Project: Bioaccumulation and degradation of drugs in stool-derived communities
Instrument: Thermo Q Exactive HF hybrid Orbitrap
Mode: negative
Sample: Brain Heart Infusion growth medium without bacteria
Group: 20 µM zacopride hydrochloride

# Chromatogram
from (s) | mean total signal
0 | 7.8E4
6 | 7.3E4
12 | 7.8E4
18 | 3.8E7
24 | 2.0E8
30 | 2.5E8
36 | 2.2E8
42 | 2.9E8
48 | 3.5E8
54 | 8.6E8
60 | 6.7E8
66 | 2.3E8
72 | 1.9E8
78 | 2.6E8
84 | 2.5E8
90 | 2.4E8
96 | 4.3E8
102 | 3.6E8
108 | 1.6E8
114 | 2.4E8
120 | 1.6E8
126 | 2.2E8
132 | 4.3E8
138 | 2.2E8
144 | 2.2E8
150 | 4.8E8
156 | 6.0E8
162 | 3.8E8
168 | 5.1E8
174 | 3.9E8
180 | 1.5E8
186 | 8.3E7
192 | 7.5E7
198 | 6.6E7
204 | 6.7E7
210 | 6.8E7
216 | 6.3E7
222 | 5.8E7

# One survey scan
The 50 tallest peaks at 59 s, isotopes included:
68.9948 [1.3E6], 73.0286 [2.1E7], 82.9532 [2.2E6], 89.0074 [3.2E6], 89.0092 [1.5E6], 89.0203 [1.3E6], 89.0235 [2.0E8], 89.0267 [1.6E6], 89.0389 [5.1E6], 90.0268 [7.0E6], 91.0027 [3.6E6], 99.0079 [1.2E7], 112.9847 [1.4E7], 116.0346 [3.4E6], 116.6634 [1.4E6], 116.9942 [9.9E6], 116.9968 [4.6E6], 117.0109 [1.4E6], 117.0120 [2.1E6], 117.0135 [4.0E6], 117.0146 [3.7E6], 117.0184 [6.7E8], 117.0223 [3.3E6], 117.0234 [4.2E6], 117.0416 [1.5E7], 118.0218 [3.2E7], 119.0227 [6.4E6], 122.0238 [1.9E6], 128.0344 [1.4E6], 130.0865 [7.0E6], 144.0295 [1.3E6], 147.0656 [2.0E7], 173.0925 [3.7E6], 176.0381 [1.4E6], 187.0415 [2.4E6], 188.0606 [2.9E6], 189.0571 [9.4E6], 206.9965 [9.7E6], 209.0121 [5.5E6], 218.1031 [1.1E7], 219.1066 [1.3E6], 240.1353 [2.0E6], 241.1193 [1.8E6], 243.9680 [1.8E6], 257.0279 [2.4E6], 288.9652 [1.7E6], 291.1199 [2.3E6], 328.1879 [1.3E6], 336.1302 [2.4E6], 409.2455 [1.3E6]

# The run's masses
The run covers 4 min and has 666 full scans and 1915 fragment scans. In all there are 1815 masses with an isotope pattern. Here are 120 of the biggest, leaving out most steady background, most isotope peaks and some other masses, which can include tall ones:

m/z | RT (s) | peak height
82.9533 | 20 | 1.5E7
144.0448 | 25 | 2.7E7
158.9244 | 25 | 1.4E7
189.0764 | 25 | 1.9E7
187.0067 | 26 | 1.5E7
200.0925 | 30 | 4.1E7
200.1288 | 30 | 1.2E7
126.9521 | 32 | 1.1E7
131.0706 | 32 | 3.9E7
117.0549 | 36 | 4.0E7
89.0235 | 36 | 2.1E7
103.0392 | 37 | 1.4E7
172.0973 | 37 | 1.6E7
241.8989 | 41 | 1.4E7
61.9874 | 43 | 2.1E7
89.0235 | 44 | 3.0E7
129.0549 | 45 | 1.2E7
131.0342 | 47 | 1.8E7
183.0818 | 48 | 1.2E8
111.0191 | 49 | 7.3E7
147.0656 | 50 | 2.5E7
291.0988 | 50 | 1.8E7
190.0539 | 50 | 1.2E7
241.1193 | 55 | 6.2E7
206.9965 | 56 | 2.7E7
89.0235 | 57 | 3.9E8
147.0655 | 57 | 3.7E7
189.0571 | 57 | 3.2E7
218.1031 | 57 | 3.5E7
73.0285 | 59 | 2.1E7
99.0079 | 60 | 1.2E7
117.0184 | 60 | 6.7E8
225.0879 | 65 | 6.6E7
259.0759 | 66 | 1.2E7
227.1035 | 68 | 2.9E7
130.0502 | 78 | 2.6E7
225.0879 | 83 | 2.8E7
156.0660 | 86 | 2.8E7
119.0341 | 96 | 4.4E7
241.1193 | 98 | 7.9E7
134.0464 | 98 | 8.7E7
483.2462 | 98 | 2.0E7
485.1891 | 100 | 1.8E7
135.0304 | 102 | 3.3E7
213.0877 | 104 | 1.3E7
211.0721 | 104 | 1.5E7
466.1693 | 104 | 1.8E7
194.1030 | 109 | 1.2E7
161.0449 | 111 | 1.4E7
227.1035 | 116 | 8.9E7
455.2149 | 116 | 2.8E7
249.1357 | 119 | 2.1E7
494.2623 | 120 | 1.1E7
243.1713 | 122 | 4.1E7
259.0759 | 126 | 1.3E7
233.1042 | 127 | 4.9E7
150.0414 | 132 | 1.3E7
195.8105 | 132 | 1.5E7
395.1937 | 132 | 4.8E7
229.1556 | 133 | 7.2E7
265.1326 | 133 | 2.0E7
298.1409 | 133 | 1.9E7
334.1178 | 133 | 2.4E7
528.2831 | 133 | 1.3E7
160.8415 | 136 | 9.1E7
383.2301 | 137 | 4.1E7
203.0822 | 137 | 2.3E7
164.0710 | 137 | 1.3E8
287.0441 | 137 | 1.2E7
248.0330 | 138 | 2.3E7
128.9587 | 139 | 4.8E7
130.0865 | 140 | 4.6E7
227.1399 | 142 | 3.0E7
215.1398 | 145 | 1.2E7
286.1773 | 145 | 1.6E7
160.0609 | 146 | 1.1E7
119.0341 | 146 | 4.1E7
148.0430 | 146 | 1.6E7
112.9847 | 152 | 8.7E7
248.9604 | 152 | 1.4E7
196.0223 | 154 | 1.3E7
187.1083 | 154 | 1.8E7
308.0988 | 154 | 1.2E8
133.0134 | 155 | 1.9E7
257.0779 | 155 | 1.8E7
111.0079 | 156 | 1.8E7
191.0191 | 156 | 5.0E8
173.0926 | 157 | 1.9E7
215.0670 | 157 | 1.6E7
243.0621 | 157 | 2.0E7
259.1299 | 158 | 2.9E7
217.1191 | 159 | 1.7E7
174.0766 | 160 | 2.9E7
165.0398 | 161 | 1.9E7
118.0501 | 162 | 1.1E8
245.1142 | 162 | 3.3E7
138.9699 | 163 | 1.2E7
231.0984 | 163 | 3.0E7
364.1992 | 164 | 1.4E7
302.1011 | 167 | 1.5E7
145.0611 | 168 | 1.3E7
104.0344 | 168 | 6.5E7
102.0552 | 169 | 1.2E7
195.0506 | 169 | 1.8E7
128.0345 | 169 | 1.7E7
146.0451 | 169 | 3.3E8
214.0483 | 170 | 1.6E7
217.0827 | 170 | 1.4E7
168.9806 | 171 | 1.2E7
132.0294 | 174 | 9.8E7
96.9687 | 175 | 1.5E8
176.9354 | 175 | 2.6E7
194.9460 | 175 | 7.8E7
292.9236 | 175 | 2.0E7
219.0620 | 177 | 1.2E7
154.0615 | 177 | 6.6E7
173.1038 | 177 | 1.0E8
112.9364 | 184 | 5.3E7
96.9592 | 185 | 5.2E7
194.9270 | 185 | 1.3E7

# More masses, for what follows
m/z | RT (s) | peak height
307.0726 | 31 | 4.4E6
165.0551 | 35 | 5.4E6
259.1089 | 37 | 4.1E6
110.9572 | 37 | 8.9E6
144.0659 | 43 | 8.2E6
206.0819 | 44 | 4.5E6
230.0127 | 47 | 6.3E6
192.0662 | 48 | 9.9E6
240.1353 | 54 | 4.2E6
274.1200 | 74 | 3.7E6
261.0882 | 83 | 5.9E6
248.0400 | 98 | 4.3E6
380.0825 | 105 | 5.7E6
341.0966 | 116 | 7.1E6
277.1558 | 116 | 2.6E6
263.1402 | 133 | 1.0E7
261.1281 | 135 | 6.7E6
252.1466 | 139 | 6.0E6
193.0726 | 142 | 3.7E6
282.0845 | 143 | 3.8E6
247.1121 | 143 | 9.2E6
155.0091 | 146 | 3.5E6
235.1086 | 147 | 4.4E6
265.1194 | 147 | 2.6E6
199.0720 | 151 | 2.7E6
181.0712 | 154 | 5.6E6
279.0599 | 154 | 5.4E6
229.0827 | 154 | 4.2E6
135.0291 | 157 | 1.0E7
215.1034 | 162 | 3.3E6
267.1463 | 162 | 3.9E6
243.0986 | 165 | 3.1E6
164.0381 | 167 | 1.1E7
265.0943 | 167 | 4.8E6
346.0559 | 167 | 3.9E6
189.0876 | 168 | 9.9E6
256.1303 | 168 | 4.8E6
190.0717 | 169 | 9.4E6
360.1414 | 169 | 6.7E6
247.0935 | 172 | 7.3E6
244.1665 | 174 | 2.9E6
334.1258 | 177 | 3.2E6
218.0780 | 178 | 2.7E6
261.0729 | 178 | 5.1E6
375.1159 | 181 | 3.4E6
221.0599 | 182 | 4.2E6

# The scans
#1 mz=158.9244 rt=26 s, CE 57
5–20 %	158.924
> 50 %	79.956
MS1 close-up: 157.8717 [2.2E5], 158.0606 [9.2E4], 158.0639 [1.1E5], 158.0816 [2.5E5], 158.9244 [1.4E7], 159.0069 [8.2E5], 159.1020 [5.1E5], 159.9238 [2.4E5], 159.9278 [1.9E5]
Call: Likely (sulfodisulfanyl)methane, CSSS(=O)(=O)O (CH4O3S3, [M-H]-). This scan alone may not settle the call.
Candidates for CH4O3S3 [M-H]-, with the chance of each:
  (sulfodisulfanyl)methane, CSSS(=O)(=O)O, p=74%
  none of these, p=26%

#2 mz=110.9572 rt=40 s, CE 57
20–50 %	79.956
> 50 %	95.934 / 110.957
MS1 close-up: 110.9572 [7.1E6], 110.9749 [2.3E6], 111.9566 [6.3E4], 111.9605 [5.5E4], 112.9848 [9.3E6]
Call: [M-H]- of CH4O2S2; best candidate, uncertain: (sulfanylsulfonyl)methane, CS(=O)(=O)S.
Candidates for CH4O2S2 [M-H]-, with the chance of each:
  (sulfanylsulfonyl)methane, CS(=O)(=O)S, p=53%
  sulfinosulfanylmethane, CSS(=O)O, p=14%
  none of these, p=33%

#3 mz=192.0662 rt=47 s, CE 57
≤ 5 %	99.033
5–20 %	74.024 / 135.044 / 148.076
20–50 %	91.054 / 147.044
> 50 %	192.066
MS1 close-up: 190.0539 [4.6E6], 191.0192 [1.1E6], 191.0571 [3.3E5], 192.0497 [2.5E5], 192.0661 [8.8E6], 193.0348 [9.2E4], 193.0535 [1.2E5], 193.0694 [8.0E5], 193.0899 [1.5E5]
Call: Likely N-Formyl-phenylalanine, O=CNC(Cc1ccccc1)C(=O)O (C10H11NO3, [M-H]-).
Candidates for C10H11NO3 [M-H]-, with the chance of each:
  N-Formyl-phenylalanine, O=CNC(Cc1ccccc1)C(=O)O, p=79%
  none of these, p=21%
Annotated peaks:
  74.024 C2H4NO2- glycinate
  91.054 C7H7-
  135.044 C8H7O2- (C2H3NO lost)
  147.044 C9H7O2- (CH3NO lost)
  148.076 C9H10NO- (CO2 lost)
  192.066 C10H10NO3- precursor

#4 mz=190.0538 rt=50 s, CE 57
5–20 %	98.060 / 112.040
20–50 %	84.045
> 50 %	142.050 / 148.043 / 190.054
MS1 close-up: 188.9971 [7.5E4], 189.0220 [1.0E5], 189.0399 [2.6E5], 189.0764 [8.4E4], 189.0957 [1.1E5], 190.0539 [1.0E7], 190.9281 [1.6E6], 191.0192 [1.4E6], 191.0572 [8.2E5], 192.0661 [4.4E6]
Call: C7H13NO3S, seen as [M-H]-. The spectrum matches N-acetyl-dl-methionine, CSCCC(N=C(C)O)C(=O)O (MSI level 2).
Annotated peaks:
  84.045 C4H6NO-
  98.060 C5H8NO- (C2H4O2S lost)
  112.040 C5H6NO2- (C2H6OS lost)
  142.050 C6H8NO3- (CH4S lost)
  148.043 C5H10NO2S- (C2H2O lost)
  190.054 C7H12NO3S- precursor

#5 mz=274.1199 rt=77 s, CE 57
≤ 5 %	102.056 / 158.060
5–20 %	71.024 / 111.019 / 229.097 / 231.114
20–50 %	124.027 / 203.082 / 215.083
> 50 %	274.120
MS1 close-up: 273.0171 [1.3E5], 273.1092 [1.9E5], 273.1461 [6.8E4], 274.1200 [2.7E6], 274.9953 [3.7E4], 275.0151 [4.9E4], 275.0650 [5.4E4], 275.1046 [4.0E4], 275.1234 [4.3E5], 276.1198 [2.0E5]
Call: Likely Cyclo(S-Phe-S-Gln), NC(=O)CCC1NC(=O)C(Cc2ccccc2)NC1=O or a close isomer (C14H17N3O3, [M-H]-).
Annotated peaks:
  71.024 C2H3N2O-
  102.056 C4H8NO2-
  111.019 C4H3N2O2-
  158.060 C10H8NO-
  203.082 C11H11N2O2- (C3H5NO lost)
  215.083 C12H11N2O2- (C2H5NO lost)
  229.097 C13H13N2O2- (CH3NO lost)
  231.114 C13H15N2O2- (HNCO lost)
  274.120 C14H16N3O3- precursor

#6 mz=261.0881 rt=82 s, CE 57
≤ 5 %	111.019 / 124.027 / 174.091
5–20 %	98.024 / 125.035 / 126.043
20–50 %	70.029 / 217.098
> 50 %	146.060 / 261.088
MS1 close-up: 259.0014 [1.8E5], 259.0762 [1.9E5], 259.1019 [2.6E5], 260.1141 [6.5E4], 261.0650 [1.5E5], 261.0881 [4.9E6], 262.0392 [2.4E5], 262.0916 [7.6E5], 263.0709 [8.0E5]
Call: Tentatively O=C(O)CC1NC(=O)C(Cc2ccccc2)NC1=O or a related isomer (C13H14N2O4, [M-H]-). Class: Carboxylic acids and derivatives.
Annotated peaks:
  70.029 C3H4NO-
  98.024 C4H4NO2-
  111.019 C4H3N2O2-
  125.035 C5H5N2O2-
  146.060 C9H8NO-
  174.091 C11H12NO- (C2HNO3 lost)
  217.098 C12H13N2O2- (CO2 lost)
  261.088 C13H13N2O4- precursor

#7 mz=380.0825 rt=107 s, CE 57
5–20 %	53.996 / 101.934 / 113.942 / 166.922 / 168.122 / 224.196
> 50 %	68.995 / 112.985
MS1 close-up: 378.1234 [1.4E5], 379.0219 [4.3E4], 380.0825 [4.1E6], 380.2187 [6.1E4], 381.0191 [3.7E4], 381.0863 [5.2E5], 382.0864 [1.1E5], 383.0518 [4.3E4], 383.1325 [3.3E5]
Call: Likely Adenosine, Nc1ncnc2c1ncn2C1OC(CO)C(O)C1O (C10H13N5O4, [M+CF3COO]-). This ion alone may not settle the call.
Annotated peaks:
  68.995 CF3-
  112.985 C2F3O2-

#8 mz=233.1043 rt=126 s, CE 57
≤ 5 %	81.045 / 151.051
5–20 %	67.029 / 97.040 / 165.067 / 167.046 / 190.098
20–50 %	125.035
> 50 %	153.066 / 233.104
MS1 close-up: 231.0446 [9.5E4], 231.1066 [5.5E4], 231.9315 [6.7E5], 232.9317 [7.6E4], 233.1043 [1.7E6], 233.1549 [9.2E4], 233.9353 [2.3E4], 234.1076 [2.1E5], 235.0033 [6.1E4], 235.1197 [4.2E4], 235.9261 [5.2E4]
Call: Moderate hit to Cyclo(his-pro), O=C1NC(Cc2cnc[nH]2)C(=O)N2CCCC12; C11H14N4O2 as [M-H]-. The formula is firmer than the structure.
Annotated peaks:
  67.029 C3H3N2-
  81.045 C4H5N2-
  97.040 C4H5N2O-
  125.035 C5H5N2O2-
  151.051 C7H7N2O2- (C4H6N2 lost)
  153.066 C7H9N2O2- (C4H4N2 lost)
  165.067 C8H9N2O2- (C3H4N2 lost)
  190.098 C10H12N3O- (HNCO lost)
  233.104 C11H13N4O2- precursor

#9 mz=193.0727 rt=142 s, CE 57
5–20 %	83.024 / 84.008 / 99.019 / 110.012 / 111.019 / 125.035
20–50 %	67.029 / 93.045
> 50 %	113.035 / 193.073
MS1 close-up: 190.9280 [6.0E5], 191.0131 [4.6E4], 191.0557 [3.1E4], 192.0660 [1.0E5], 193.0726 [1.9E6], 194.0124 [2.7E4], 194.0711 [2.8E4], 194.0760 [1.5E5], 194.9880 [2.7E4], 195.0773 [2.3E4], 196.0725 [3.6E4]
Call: Tentatively Cyclo(-Gly-His), O=C1CNC(=O)C(Cc2cnc[nH]2)N1 or a related isomer (C8H10N4O2, [M-H]-).
Annotated peaks:
  67.029 C3H3N2-
  83.024 C3H3N2O-
  84.008 C3H2NO2-
  93.045 C5H5N2-
  99.019 C3H3N2O2- (C5H6N2 lost)
  111.019 C4H3N2O2- (C4H6N2 lost)
  113.035 C4H5N2O2- (C4H4N2 lost)
  125.035 C5H5N2O2- (C3H4N2 lost)
  193.073 C8H9N4O2- precursor

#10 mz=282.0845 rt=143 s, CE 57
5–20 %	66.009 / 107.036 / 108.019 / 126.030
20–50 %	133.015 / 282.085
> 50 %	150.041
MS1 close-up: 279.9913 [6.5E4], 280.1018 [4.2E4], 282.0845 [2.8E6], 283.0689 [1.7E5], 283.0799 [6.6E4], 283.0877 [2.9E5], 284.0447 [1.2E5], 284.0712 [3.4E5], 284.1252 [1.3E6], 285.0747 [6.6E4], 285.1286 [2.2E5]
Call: [M-H]- of Guanosine (C10H13N5O5); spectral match. Nc1nc(=O)c2ncn(C3OC(CO)C(O)C3O)c2[nH]1.
Annotated peaks:
  108.019 C4H2N3O-
  126.030 C4H4N3O2-
  150.041 C5H4N5O-
  282.085 C10H12N5O5- precursor

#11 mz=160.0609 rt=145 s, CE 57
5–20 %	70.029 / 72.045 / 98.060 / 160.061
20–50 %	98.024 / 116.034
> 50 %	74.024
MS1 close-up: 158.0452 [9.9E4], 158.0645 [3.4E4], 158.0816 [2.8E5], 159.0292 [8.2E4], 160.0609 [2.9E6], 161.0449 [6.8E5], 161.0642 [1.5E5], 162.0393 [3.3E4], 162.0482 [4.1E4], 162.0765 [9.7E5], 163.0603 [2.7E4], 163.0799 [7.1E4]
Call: [M-H]- of C6H11NO4; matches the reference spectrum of CC(=O)NC(C(=O)O)C(C)O.
Annotated peaks:
  70.029 C3H4NO- (C3H6O3 lost)
  72.045 C3H6NO- (C3H4O3 lost)
  74.024 C2H4NO2- glycinate
  98.024 C4H4NO2- (C2H6O2 lost)
  116.034 C4H6NO3- (C2H4O lost)
  160.061 C6H10NO4- precursor

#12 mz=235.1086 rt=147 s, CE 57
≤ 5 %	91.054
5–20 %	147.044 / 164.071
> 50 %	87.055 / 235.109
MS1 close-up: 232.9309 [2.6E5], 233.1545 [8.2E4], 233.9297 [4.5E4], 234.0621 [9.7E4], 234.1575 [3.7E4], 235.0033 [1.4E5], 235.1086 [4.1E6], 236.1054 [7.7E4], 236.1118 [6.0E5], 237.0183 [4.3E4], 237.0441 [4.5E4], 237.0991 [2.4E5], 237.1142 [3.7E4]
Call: Ala-phe, C12H16N2O3, [M-H]-, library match (level 2). SMILES CC(N)C(=O)NC(Cc1ccccc1)C(=O)O.
Annotated peaks:
  87.055 C3H7N2O-
  91.054 C7H7-
  147.044 C9H7O2- (C3H8N2O lost)
  164.071 C9H10NO2- (C3H5NO lost)
  235.109 C12H15N2O3- precursor

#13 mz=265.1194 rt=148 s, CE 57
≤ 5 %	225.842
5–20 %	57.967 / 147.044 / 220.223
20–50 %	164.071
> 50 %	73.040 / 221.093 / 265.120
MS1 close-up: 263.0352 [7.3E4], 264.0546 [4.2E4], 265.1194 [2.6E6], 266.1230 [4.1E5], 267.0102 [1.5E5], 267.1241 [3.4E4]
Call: [M-H]- of C13H18N2O4: H-Thr-Phe-OH, CC(O)C(N)C(=O)NC(Cc1ccccc1)C(=O)O, or an isomer much like it.
Annotated peaks:
  73.040 C2H5N2O-
  147.044 C9H7O2-
  164.071 C9H10NO2-
  221.093 C11H13N2O3- (C2H4O lost)
  265.120 C13H17N2O4- precursor

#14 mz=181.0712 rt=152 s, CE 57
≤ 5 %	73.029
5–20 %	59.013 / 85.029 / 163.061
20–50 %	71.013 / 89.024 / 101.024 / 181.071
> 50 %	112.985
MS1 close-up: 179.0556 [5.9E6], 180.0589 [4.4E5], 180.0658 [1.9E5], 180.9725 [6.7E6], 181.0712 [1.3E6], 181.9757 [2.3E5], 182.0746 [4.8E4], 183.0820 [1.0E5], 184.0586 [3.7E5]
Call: Likely Mannitol, OCC(O)C(O)C(O)C(O)CO or a close isomer (C6H14O6, [M-H]-). The spectrum may be mixed.
Annotated peaks:
  59.013 C2H3O2-
  71.013 C3H3O2-
  73.029 C3H5O2-
  85.029 C4H5O2-
  89.024 C3H5O3- (C3H8O3 lost)
  101.024 C4H5O3-
  163.061 C6H11O5- (H2O lost)
  181.071 C6H13O6- precursor

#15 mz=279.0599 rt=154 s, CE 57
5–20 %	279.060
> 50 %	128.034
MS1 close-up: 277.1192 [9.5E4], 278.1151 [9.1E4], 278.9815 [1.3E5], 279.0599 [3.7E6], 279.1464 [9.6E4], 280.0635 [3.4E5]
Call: Tentatively PyroGlu-Glu, O=C(O)CCC(NC(=O)C1CCC(=O)N1)C(=O)O or a related isomer (C10H14N2O6, [M+Na-2H]-). This ion alone may not settle the call.
Annotated peaks:
  128.034 C5H6NO3-
  279.060 C10H12N2NaO6- precursor

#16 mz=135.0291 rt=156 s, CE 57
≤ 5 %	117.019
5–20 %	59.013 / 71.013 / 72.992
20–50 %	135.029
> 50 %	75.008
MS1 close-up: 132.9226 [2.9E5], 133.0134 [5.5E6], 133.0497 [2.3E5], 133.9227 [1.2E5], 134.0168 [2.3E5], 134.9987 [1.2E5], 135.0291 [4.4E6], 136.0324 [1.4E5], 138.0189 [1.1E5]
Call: [M-H]-, C4H8O5, O=C(O)C(O)C(O)CO, Threonic acid [level 2].
Annotated peaks:
  59.013 C2H3O2- acetate or sugar cross-ring ion
  71.013 C3H3O2- (CH2O2 + H2O lost)
  72.992 C2HO3- (C2H6O2 lost)
  75.008 C2H3O3- (C2H4O2 lost)
  117.019 C4H5O4- (H2O lost)
  135.029 C4H7O5- precursor

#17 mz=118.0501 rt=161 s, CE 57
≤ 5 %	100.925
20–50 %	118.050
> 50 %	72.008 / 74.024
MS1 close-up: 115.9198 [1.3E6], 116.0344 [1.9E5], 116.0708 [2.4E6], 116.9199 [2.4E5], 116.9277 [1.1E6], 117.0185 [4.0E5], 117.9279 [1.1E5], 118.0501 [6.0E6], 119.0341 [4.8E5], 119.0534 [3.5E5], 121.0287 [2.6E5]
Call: C4H9NO3, seen as [M-H]-; assigned to threonine, CC(O)C(N)C(=O)O. Class: Carboxylic acids and derivatives.
Candidates for C4H9NO3 [M-H]-, with the chance of each:
  threonine, CC(O)C(N)C(=O)O, p=93%
  none of these, p=7%
Annotated peaks:
  72.008 C2H2NO2- (C2H6O lost)
  74.024 C2H4NO2- glycinate
  118.050 C4H8NO3- precursor

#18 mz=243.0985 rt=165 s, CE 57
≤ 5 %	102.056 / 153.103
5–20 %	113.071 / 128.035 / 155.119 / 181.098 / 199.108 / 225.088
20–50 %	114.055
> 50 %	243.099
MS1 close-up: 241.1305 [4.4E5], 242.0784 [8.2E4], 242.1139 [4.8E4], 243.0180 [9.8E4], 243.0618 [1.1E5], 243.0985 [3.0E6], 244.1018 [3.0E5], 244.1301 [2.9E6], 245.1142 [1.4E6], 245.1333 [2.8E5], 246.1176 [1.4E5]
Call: Tentatively Prolylglutamic acid, O=C(O)CCC(NC(=O)C1CCCN1)C(=O)O or a related isomer (C10H16N2O5, [M-H]-).
Annotated peaks:
  102.056 C4H8NO2-
  113.071 C5H9N2O-
  114.055 C5H8NO2-
  128.035 C5H6NO3-
  153.103 C8H13N2O- (C2H2O4 lost)
  155.119 C8H15N2O- (C2O4 lost)
  181.098 C9H13N2O2- (CH2O3 lost)
  199.108 C9H15N2O3- (CO2 lost)
  225.088 C10H13N2O4- (H2O lost)
  243.099 C10H15N2O5- precursor

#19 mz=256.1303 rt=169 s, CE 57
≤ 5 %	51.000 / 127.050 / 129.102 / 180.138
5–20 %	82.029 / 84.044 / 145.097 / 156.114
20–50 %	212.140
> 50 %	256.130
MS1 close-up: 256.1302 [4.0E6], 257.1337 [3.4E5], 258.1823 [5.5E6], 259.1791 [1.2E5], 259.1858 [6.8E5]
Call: Tentatively PyroGlu-Lys, NCCCCC(NC(=O)C1CCC(=O)N1)C(=O)O or a related isomer (C11H19N3O4, [M-H]-).
Annotated peaks:
  82.029 C4H4NO-
  84.044 C4H6NO-
  127.050 C5H7N2O2-
  129.102 C6H13N2O-
  145.097 C6H13N2O2-
  156.114 C7H14N3O-
  212.140 C10H18N3O2- (CO2 lost)
  256.130 C11H18N3O4- precursor

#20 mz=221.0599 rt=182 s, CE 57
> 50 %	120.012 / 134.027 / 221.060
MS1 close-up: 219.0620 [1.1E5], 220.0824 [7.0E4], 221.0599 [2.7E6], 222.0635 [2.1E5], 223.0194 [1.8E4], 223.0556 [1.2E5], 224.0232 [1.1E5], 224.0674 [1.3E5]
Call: C7H14N2O4S, seen as [M-H]-; assigned to Cystathionine, NC(CCSCC(N)C(=O)O)C(=O)O.
Candidates for C7H14N2O4S [M-H]-, with the chance of each:
  Cystathionine, NC(CCSCC(N)C(=O)O)C(=O)O, p=96%
  none of these, p=4%
Annotated peaks:
  120.012 C3H6NO2S-
  134.027 C4H8NO2S- (C3H5NO2 lost)
  221.060 C7H13N2O4S- precursor

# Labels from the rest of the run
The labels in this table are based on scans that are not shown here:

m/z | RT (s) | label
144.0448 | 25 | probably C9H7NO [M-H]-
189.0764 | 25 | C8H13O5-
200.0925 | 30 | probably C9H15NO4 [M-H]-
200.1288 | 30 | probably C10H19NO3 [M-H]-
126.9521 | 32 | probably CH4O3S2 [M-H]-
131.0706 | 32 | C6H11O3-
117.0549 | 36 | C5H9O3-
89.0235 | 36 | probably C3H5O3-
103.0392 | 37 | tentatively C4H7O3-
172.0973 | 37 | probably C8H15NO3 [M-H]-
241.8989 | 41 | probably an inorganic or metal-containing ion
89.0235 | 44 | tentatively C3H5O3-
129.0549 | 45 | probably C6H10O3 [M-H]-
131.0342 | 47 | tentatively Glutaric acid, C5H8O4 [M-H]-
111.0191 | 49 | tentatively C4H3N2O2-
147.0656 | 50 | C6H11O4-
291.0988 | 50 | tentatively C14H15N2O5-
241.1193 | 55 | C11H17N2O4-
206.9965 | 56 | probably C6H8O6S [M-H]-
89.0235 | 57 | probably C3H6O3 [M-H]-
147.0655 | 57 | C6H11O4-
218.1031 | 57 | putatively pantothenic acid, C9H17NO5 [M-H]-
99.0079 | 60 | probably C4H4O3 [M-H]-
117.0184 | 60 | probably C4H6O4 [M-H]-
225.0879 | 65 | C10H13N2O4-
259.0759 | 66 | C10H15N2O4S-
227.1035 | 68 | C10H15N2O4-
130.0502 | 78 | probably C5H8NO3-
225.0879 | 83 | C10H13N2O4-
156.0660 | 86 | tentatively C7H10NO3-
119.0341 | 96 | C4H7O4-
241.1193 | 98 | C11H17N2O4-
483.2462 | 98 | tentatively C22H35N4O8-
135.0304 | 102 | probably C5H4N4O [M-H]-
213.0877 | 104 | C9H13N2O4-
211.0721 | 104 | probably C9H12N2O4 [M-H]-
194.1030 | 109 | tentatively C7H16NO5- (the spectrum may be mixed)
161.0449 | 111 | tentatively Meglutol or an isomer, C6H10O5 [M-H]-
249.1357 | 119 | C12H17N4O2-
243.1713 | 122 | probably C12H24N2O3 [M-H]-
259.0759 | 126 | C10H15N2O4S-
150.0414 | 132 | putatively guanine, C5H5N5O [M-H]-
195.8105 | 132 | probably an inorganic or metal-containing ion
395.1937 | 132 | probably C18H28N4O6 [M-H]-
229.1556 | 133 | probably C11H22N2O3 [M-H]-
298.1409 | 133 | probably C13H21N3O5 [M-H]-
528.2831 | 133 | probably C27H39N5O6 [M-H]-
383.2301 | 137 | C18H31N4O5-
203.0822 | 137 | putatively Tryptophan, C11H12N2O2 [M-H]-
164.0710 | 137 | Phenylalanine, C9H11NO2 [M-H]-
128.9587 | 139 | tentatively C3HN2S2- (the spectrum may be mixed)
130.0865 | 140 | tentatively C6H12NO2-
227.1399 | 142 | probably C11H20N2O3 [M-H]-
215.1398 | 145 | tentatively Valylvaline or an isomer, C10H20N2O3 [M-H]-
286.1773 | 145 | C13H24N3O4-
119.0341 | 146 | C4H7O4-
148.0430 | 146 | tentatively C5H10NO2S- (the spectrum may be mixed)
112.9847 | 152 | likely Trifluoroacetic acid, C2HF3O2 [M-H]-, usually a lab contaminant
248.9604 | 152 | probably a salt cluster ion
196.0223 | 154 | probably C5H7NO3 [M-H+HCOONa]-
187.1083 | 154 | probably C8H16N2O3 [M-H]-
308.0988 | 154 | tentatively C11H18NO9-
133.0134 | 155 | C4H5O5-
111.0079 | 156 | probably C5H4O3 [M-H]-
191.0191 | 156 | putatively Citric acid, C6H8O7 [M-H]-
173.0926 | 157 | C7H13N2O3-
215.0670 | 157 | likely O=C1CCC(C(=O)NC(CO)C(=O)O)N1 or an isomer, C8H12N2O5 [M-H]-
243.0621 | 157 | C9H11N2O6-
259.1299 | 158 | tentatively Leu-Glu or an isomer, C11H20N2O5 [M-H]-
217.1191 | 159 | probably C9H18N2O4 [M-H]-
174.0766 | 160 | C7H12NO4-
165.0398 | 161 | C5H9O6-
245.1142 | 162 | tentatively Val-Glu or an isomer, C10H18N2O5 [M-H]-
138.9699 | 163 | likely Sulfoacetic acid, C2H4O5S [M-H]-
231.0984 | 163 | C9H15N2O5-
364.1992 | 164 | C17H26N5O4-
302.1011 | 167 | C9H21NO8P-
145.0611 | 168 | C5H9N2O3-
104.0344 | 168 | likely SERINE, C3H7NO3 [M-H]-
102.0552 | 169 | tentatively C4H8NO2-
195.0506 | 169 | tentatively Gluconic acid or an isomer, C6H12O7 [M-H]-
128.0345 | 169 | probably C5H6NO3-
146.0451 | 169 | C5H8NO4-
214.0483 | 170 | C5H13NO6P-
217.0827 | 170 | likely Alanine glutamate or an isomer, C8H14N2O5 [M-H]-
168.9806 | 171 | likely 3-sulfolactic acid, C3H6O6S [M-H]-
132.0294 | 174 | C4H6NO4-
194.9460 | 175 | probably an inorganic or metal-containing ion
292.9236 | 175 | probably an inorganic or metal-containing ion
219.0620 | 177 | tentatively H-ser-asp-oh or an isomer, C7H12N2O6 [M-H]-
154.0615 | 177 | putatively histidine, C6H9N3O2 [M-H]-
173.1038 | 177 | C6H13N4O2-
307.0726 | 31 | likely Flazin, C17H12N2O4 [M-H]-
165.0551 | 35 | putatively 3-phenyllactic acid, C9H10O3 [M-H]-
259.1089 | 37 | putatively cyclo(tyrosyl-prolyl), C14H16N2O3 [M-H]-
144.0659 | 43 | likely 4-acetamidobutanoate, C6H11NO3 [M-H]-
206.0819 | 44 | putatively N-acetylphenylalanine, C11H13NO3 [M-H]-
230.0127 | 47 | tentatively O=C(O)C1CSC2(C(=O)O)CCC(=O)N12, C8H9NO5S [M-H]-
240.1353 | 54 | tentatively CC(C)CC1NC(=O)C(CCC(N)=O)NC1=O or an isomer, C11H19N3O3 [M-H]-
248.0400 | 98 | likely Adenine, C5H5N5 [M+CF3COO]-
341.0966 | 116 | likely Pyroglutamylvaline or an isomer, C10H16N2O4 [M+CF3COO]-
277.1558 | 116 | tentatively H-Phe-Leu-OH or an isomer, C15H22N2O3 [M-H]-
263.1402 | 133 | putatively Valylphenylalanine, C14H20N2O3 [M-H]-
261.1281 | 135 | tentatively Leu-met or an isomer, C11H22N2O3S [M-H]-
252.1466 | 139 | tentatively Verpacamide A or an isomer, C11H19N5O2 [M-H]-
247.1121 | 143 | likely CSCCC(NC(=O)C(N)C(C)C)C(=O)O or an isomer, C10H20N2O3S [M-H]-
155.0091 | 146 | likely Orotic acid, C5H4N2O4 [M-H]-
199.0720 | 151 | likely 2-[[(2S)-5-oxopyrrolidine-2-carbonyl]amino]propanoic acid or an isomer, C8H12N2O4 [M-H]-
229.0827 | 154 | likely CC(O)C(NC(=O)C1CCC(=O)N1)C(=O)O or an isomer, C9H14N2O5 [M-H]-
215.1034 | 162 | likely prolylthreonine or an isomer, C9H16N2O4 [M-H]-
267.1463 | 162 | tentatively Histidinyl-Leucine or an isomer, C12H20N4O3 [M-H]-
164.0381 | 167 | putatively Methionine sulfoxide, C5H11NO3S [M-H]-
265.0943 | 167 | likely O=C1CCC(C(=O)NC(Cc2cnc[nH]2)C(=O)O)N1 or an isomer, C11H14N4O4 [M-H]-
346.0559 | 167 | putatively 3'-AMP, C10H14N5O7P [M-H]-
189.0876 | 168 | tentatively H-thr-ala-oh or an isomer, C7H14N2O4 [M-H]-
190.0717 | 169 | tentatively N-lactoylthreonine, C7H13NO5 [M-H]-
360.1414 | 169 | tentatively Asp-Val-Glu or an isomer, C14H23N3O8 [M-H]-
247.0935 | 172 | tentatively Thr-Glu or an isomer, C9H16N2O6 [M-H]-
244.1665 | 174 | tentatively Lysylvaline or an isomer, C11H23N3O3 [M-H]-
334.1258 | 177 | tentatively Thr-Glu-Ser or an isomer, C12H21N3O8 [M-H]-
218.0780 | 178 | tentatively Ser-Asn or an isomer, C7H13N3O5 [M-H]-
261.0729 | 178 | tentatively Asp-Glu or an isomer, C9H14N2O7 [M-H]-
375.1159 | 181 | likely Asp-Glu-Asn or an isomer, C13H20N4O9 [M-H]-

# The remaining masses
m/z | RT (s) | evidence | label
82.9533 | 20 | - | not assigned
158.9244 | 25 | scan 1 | likely (sulfodisulfanyl)methane, CH4O3S3 [M-H]-
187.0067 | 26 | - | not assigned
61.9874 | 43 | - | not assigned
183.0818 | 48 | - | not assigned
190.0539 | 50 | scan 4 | putatively N-acetyl-dl-methionine, C7H13NO3S [M-H]-
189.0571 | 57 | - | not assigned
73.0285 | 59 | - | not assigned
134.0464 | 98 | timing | probably [M-H]- of the molecule that gives 248.0400 (likely Adenine)
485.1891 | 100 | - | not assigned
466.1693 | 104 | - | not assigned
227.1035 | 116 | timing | probably [M-H]- of the molecule that gives 341.0966 (likely Pyroglutamylvaline or an isomer)
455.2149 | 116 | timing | probably [2M-H]- of the molecule that gives 341.0966 (likely Pyroglutamylvaline or an isomer)
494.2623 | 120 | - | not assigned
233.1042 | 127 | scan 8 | tentatively Cyclo(his-pro) or an isomer, C11H14N4O2 [M-H]-
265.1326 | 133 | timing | probably [M+Cl]- of the molecule that gives 229.1556 (C11H22N2O3)
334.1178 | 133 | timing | probably [M+Cl]- of the molecule that gives 298.1409 (C13H21N3O5)
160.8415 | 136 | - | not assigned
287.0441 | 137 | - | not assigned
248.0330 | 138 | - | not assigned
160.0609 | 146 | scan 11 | putatively CC(=O)NC(C(=O)O)C(C)O, C6H11NO4 [M-H]-
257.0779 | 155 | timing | probably [M-H]- of the molecule that gives 279.0599 (tentatively PyroGlu-Glu or an isomer)
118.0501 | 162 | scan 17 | threonine, C4H9NO3 [M-H]-
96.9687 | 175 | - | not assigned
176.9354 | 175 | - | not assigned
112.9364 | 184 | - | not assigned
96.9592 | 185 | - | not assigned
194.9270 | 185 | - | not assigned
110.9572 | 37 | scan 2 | tentatively (sulfanylsulfonyl)methane, CH4O2S2 [M-H]-
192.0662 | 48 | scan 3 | likely N-Formyl-phenylalanine, C10H11NO3 [M-H]-
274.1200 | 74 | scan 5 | likely Cyclo(S-Phe-S-Gln) or an isomer, C14H17N3O3 [M-H]-
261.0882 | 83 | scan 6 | tentatively O=C(O)CC1NC(=O)C(Cc2ccccc2)NC1=O or an isomer, C13H14N2O4 [M-H]-
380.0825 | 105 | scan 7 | likely Adenosine, C10H13N5O4 [M+CF3COO]-
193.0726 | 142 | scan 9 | tentatively Cyclo(-Gly-His) or an isomer, C8H10N4O2 [M-H]-
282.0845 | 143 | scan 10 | putatively Guanosine, C10H13N5O5 [M-H]-
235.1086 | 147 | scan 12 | putatively Ala-phe, C12H16N2O3 [M-H]-
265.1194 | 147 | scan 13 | H-Thr-Phe-OH or an isomer, C13H18N2O4 [M-H]-
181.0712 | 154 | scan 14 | likely Mannitol or an isomer, C6H14O6 [M-H]- (the spectrum may be mixed)
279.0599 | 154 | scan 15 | tentatively PyroGlu-Glu or an isomer, C10H14N2O6 [M+Na-2H]-
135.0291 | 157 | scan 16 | putatively Threonic acid, C4H8O5 [M-H]-
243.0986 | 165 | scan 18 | tentatively Prolylglutamic acid or an isomer, C10H16N2O5 [M-H]-
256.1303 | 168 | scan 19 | tentatively PyroGlu-Lys or an isomer, C11H19N3O4 [M-H]-
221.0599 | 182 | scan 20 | Cystathionine, C7H14N2O4S [M-H]-

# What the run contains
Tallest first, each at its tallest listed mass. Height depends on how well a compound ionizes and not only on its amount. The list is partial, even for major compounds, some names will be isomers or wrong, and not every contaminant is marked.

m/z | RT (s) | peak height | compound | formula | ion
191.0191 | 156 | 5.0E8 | putatively Citric acid | C6H8O7 | [M-H]-
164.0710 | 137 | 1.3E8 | Phenylalanine | C9H11NO2 | [M-H]-
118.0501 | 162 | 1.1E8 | threonine | C4H9NO3 | [M-H]-
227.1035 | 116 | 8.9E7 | likely Pyroglutamylvaline or an isomer | C10H16N2O4 | probably [M-H]-
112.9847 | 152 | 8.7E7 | likely Trifluoroacetic acid, usually a lab contaminant | C2HF3O2 | [M-H]-
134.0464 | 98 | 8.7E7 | likely Adenine | C5H5N5 | probably [M-H]-
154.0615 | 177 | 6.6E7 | putatively histidine | C6H9N3O2 | [M-H]-
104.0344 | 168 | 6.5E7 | likely SERINE | C3H7NO3 | [M-H]-
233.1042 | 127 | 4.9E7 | tentatively Cyclo(his-pro) or an isomer | C11H14N4O2 | [M-H]-
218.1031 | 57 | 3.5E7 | putatively pantothenic acid | C9H17NO5 | [M-H]-
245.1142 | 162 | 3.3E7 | tentatively Val-Glu or an isomer | C10H18N2O5 | [M-H]-
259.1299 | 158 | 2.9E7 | tentatively Leu-Glu or an isomer | C11H20N2O5 | [M-H]-
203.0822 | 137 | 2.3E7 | putatively Tryptophan | C11H12N2O2 | [M-H]-
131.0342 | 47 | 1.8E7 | tentatively Glutaric acid | C5H8O4 | [M-H]-
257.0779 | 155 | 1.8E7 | tentatively PyroGlu-Glu or an isomer | C10H14N2O6 | probably [M-H]-
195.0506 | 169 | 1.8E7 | tentatively Gluconic acid or an isomer | C6H12O7 | [M-H]-
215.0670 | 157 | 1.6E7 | likely O=C1CCC(C(=O)NC(CO)C(=O)O)N1 or an isomer | C8H12N2O5 | [M-H]-
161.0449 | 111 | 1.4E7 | tentatively Meglutol or an isomer | C6H10O5 | [M-H]-
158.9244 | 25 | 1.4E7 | likely (sulfodisulfanyl)methane | CH4O3S3 | [M-H]-
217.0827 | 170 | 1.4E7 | likely Alanine glutamate or an isomer | C8H14N2O5 | [M-H]-
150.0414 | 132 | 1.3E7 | putatively guanine | C5H5N5O | [M-H]-
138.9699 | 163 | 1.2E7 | likely Sulfoacetic acid | C2H4O5S | [M-H]-
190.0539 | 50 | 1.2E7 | putatively N-acetyl-dl-methionine | C7H13NO3S | [M-H]-
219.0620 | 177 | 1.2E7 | tentatively H-ser-asp-oh or an isomer | C7H12N2O6 | [M-H]-
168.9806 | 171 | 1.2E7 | likely 3-sulfolactic acid | C3H6O6S | [M-H]-
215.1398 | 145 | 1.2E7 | tentatively Valylvaline or an isomer | C10H20N2O3 | [M-H]-
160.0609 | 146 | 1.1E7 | putatively CC(=O)NC(C(=O)O)C(C)O | C6H11NO4 | [M-H]-
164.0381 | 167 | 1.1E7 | putatively Methionine sulfoxide | C5H11NO3S | [M-H]-
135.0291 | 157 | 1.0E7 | putatively Threonic acid | C4H8O5 | [M-H]-
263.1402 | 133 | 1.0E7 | putatively Valylphenylalanine | C14H20N2O3 | [M-H]-
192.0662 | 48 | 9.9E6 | likely N-Formyl-phenylalanine | C10H11NO3 | [M-H]-
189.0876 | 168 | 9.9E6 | tentatively H-thr-ala-oh or an isomer | C7H14N2O4 | [M-H]-
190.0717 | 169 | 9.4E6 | tentatively N-lactoylthreonine | C7H13NO5 | [M-H]-
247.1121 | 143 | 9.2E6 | likely CSCCC(NC(=O)C(N)C(C)C)C(=O)O or an isomer | C10H20N2O3S | [M-H]-
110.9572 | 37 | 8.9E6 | tentatively (sulfanylsulfonyl)methane | CH4O2S2 | [M-H]-
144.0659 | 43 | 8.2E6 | likely 4-acetamidobutanoate | C6H11NO3 | [M-H]-
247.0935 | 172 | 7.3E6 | tentatively Thr-Glu or an isomer | C9H16N2O6 | [M-H]-
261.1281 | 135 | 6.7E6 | tentatively Leu-met or an isomer | C11H22N2O3S | [M-H]-
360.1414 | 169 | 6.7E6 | tentatively Asp-Val-Glu or an isomer | C14H23N3O8 | [M-H]-
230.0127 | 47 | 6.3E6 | tentatively O=C(O)C1CSC2(C(=O)O)CCC(=O)N12 | C8H9NO5S | [M-H]-
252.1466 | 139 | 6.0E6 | tentatively Verpacamide A or an isomer | C11H19N5O2 | [M-H]-
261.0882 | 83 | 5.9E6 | tentatively O=C(O)CC1NC(=O)C(Cc2ccccc2)NC1=O or an isomer | C13H14N2O4 | [M-H]-
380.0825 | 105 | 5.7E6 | likely Adenosine | C10H13N5O4 | [M+CF3COO]-
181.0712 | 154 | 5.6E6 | likely Mannitol or an isomer (the spectrum may be mixed) | C6H14O6 | [M-H]-
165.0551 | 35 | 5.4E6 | putatively 3-phenyllactic acid | C9H10O3 | [M-H]-
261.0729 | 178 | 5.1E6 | tentatively Asp-Glu or an isomer | C9H14N2O7 | [M-H]-
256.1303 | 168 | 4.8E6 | tentatively PyroGlu-Lys or an isomer | C11H19N3O4 | [M-H]-
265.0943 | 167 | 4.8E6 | likely O=C1CCC(C(=O)NC(Cc2cnc[nH]2)C(=O)O)N1 or an isomer | C11H14N4O4 | [M-H]-
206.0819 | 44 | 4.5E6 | putatively N-acetylphenylalanine | C11H13NO3 | [M-H]-
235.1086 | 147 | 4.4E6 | putatively Ala-phe | C12H16N2O3 | [M-H]-
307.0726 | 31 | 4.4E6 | likely Flazin | C17H12N2O4 | [M-H]-
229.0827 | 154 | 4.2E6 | likely CC(O)C(NC(=O)C1CCC(=O)N1)C(=O)O or an isomer | C9H14N2O5 | [M-H]-
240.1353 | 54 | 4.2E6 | tentatively CC(C)CC1NC(=O)C(CCC(N)=O)NC1=O or an isomer | C11H19N3O3 | [M-H]-
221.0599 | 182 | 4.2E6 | Cystathionine | C7H14N2O4S | [M-H]-
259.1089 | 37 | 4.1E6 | putatively cyclo(tyrosyl-prolyl) | C14H16N2O3 | [M-H]-
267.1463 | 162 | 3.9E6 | tentatively Histidinyl-Leucine or an isomer | C12H20N4O3 | [M-H]-
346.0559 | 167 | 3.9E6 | putatively 3'-AMP | C10H14N5O7P | [M-H]-
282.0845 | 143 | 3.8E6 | putatively Guanosine | C10H13N5O5 | [M-H]-
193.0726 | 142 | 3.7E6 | tentatively Cyclo(-Gly-His) or an isomer | C8H10N4O2 | [M-H]-
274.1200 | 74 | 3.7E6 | likely Cyclo(S-Phe-S-Gln) or an isomer | C14H17N3O3 | [M-H]-
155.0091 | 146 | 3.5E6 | likely Orotic acid | C5H4N2O4 | [M-H]-
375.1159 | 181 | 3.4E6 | likely Asp-Glu-Asn or an isomer | C13H20N4O9 | [M-H]-
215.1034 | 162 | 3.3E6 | likely prolylthreonine or an isomer | C9H16N2O4 | [M-H]-
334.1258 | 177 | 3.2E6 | tentatively Thr-Glu-Ser or an isomer | C12H21N3O8 | [M-H]-
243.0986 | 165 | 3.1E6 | tentatively Prolylglutamic acid or an isomer | C10H16N2O5 | [M-H]-
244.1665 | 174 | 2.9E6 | tentatively Lysylvaline or an isomer | C11H23N3O3 | [M-H]-
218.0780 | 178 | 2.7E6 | tentatively Ser-Asn or an isomer | C7H13N3O5 | [M-H]-
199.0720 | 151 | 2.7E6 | likely 2-[[(2S)-5-oxopyrrolidine-2-carbonyl]amino]propanoic acid or an isomer | C8H12N2O4 | [M-H]-
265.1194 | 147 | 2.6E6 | H-Thr-Phe-OH or an isomer | C13H18N2O4 | [M-H]-
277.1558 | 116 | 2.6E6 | tentatively H-Phe-Leu-OH or an isomer | C15H22N2O3 | [M-H]-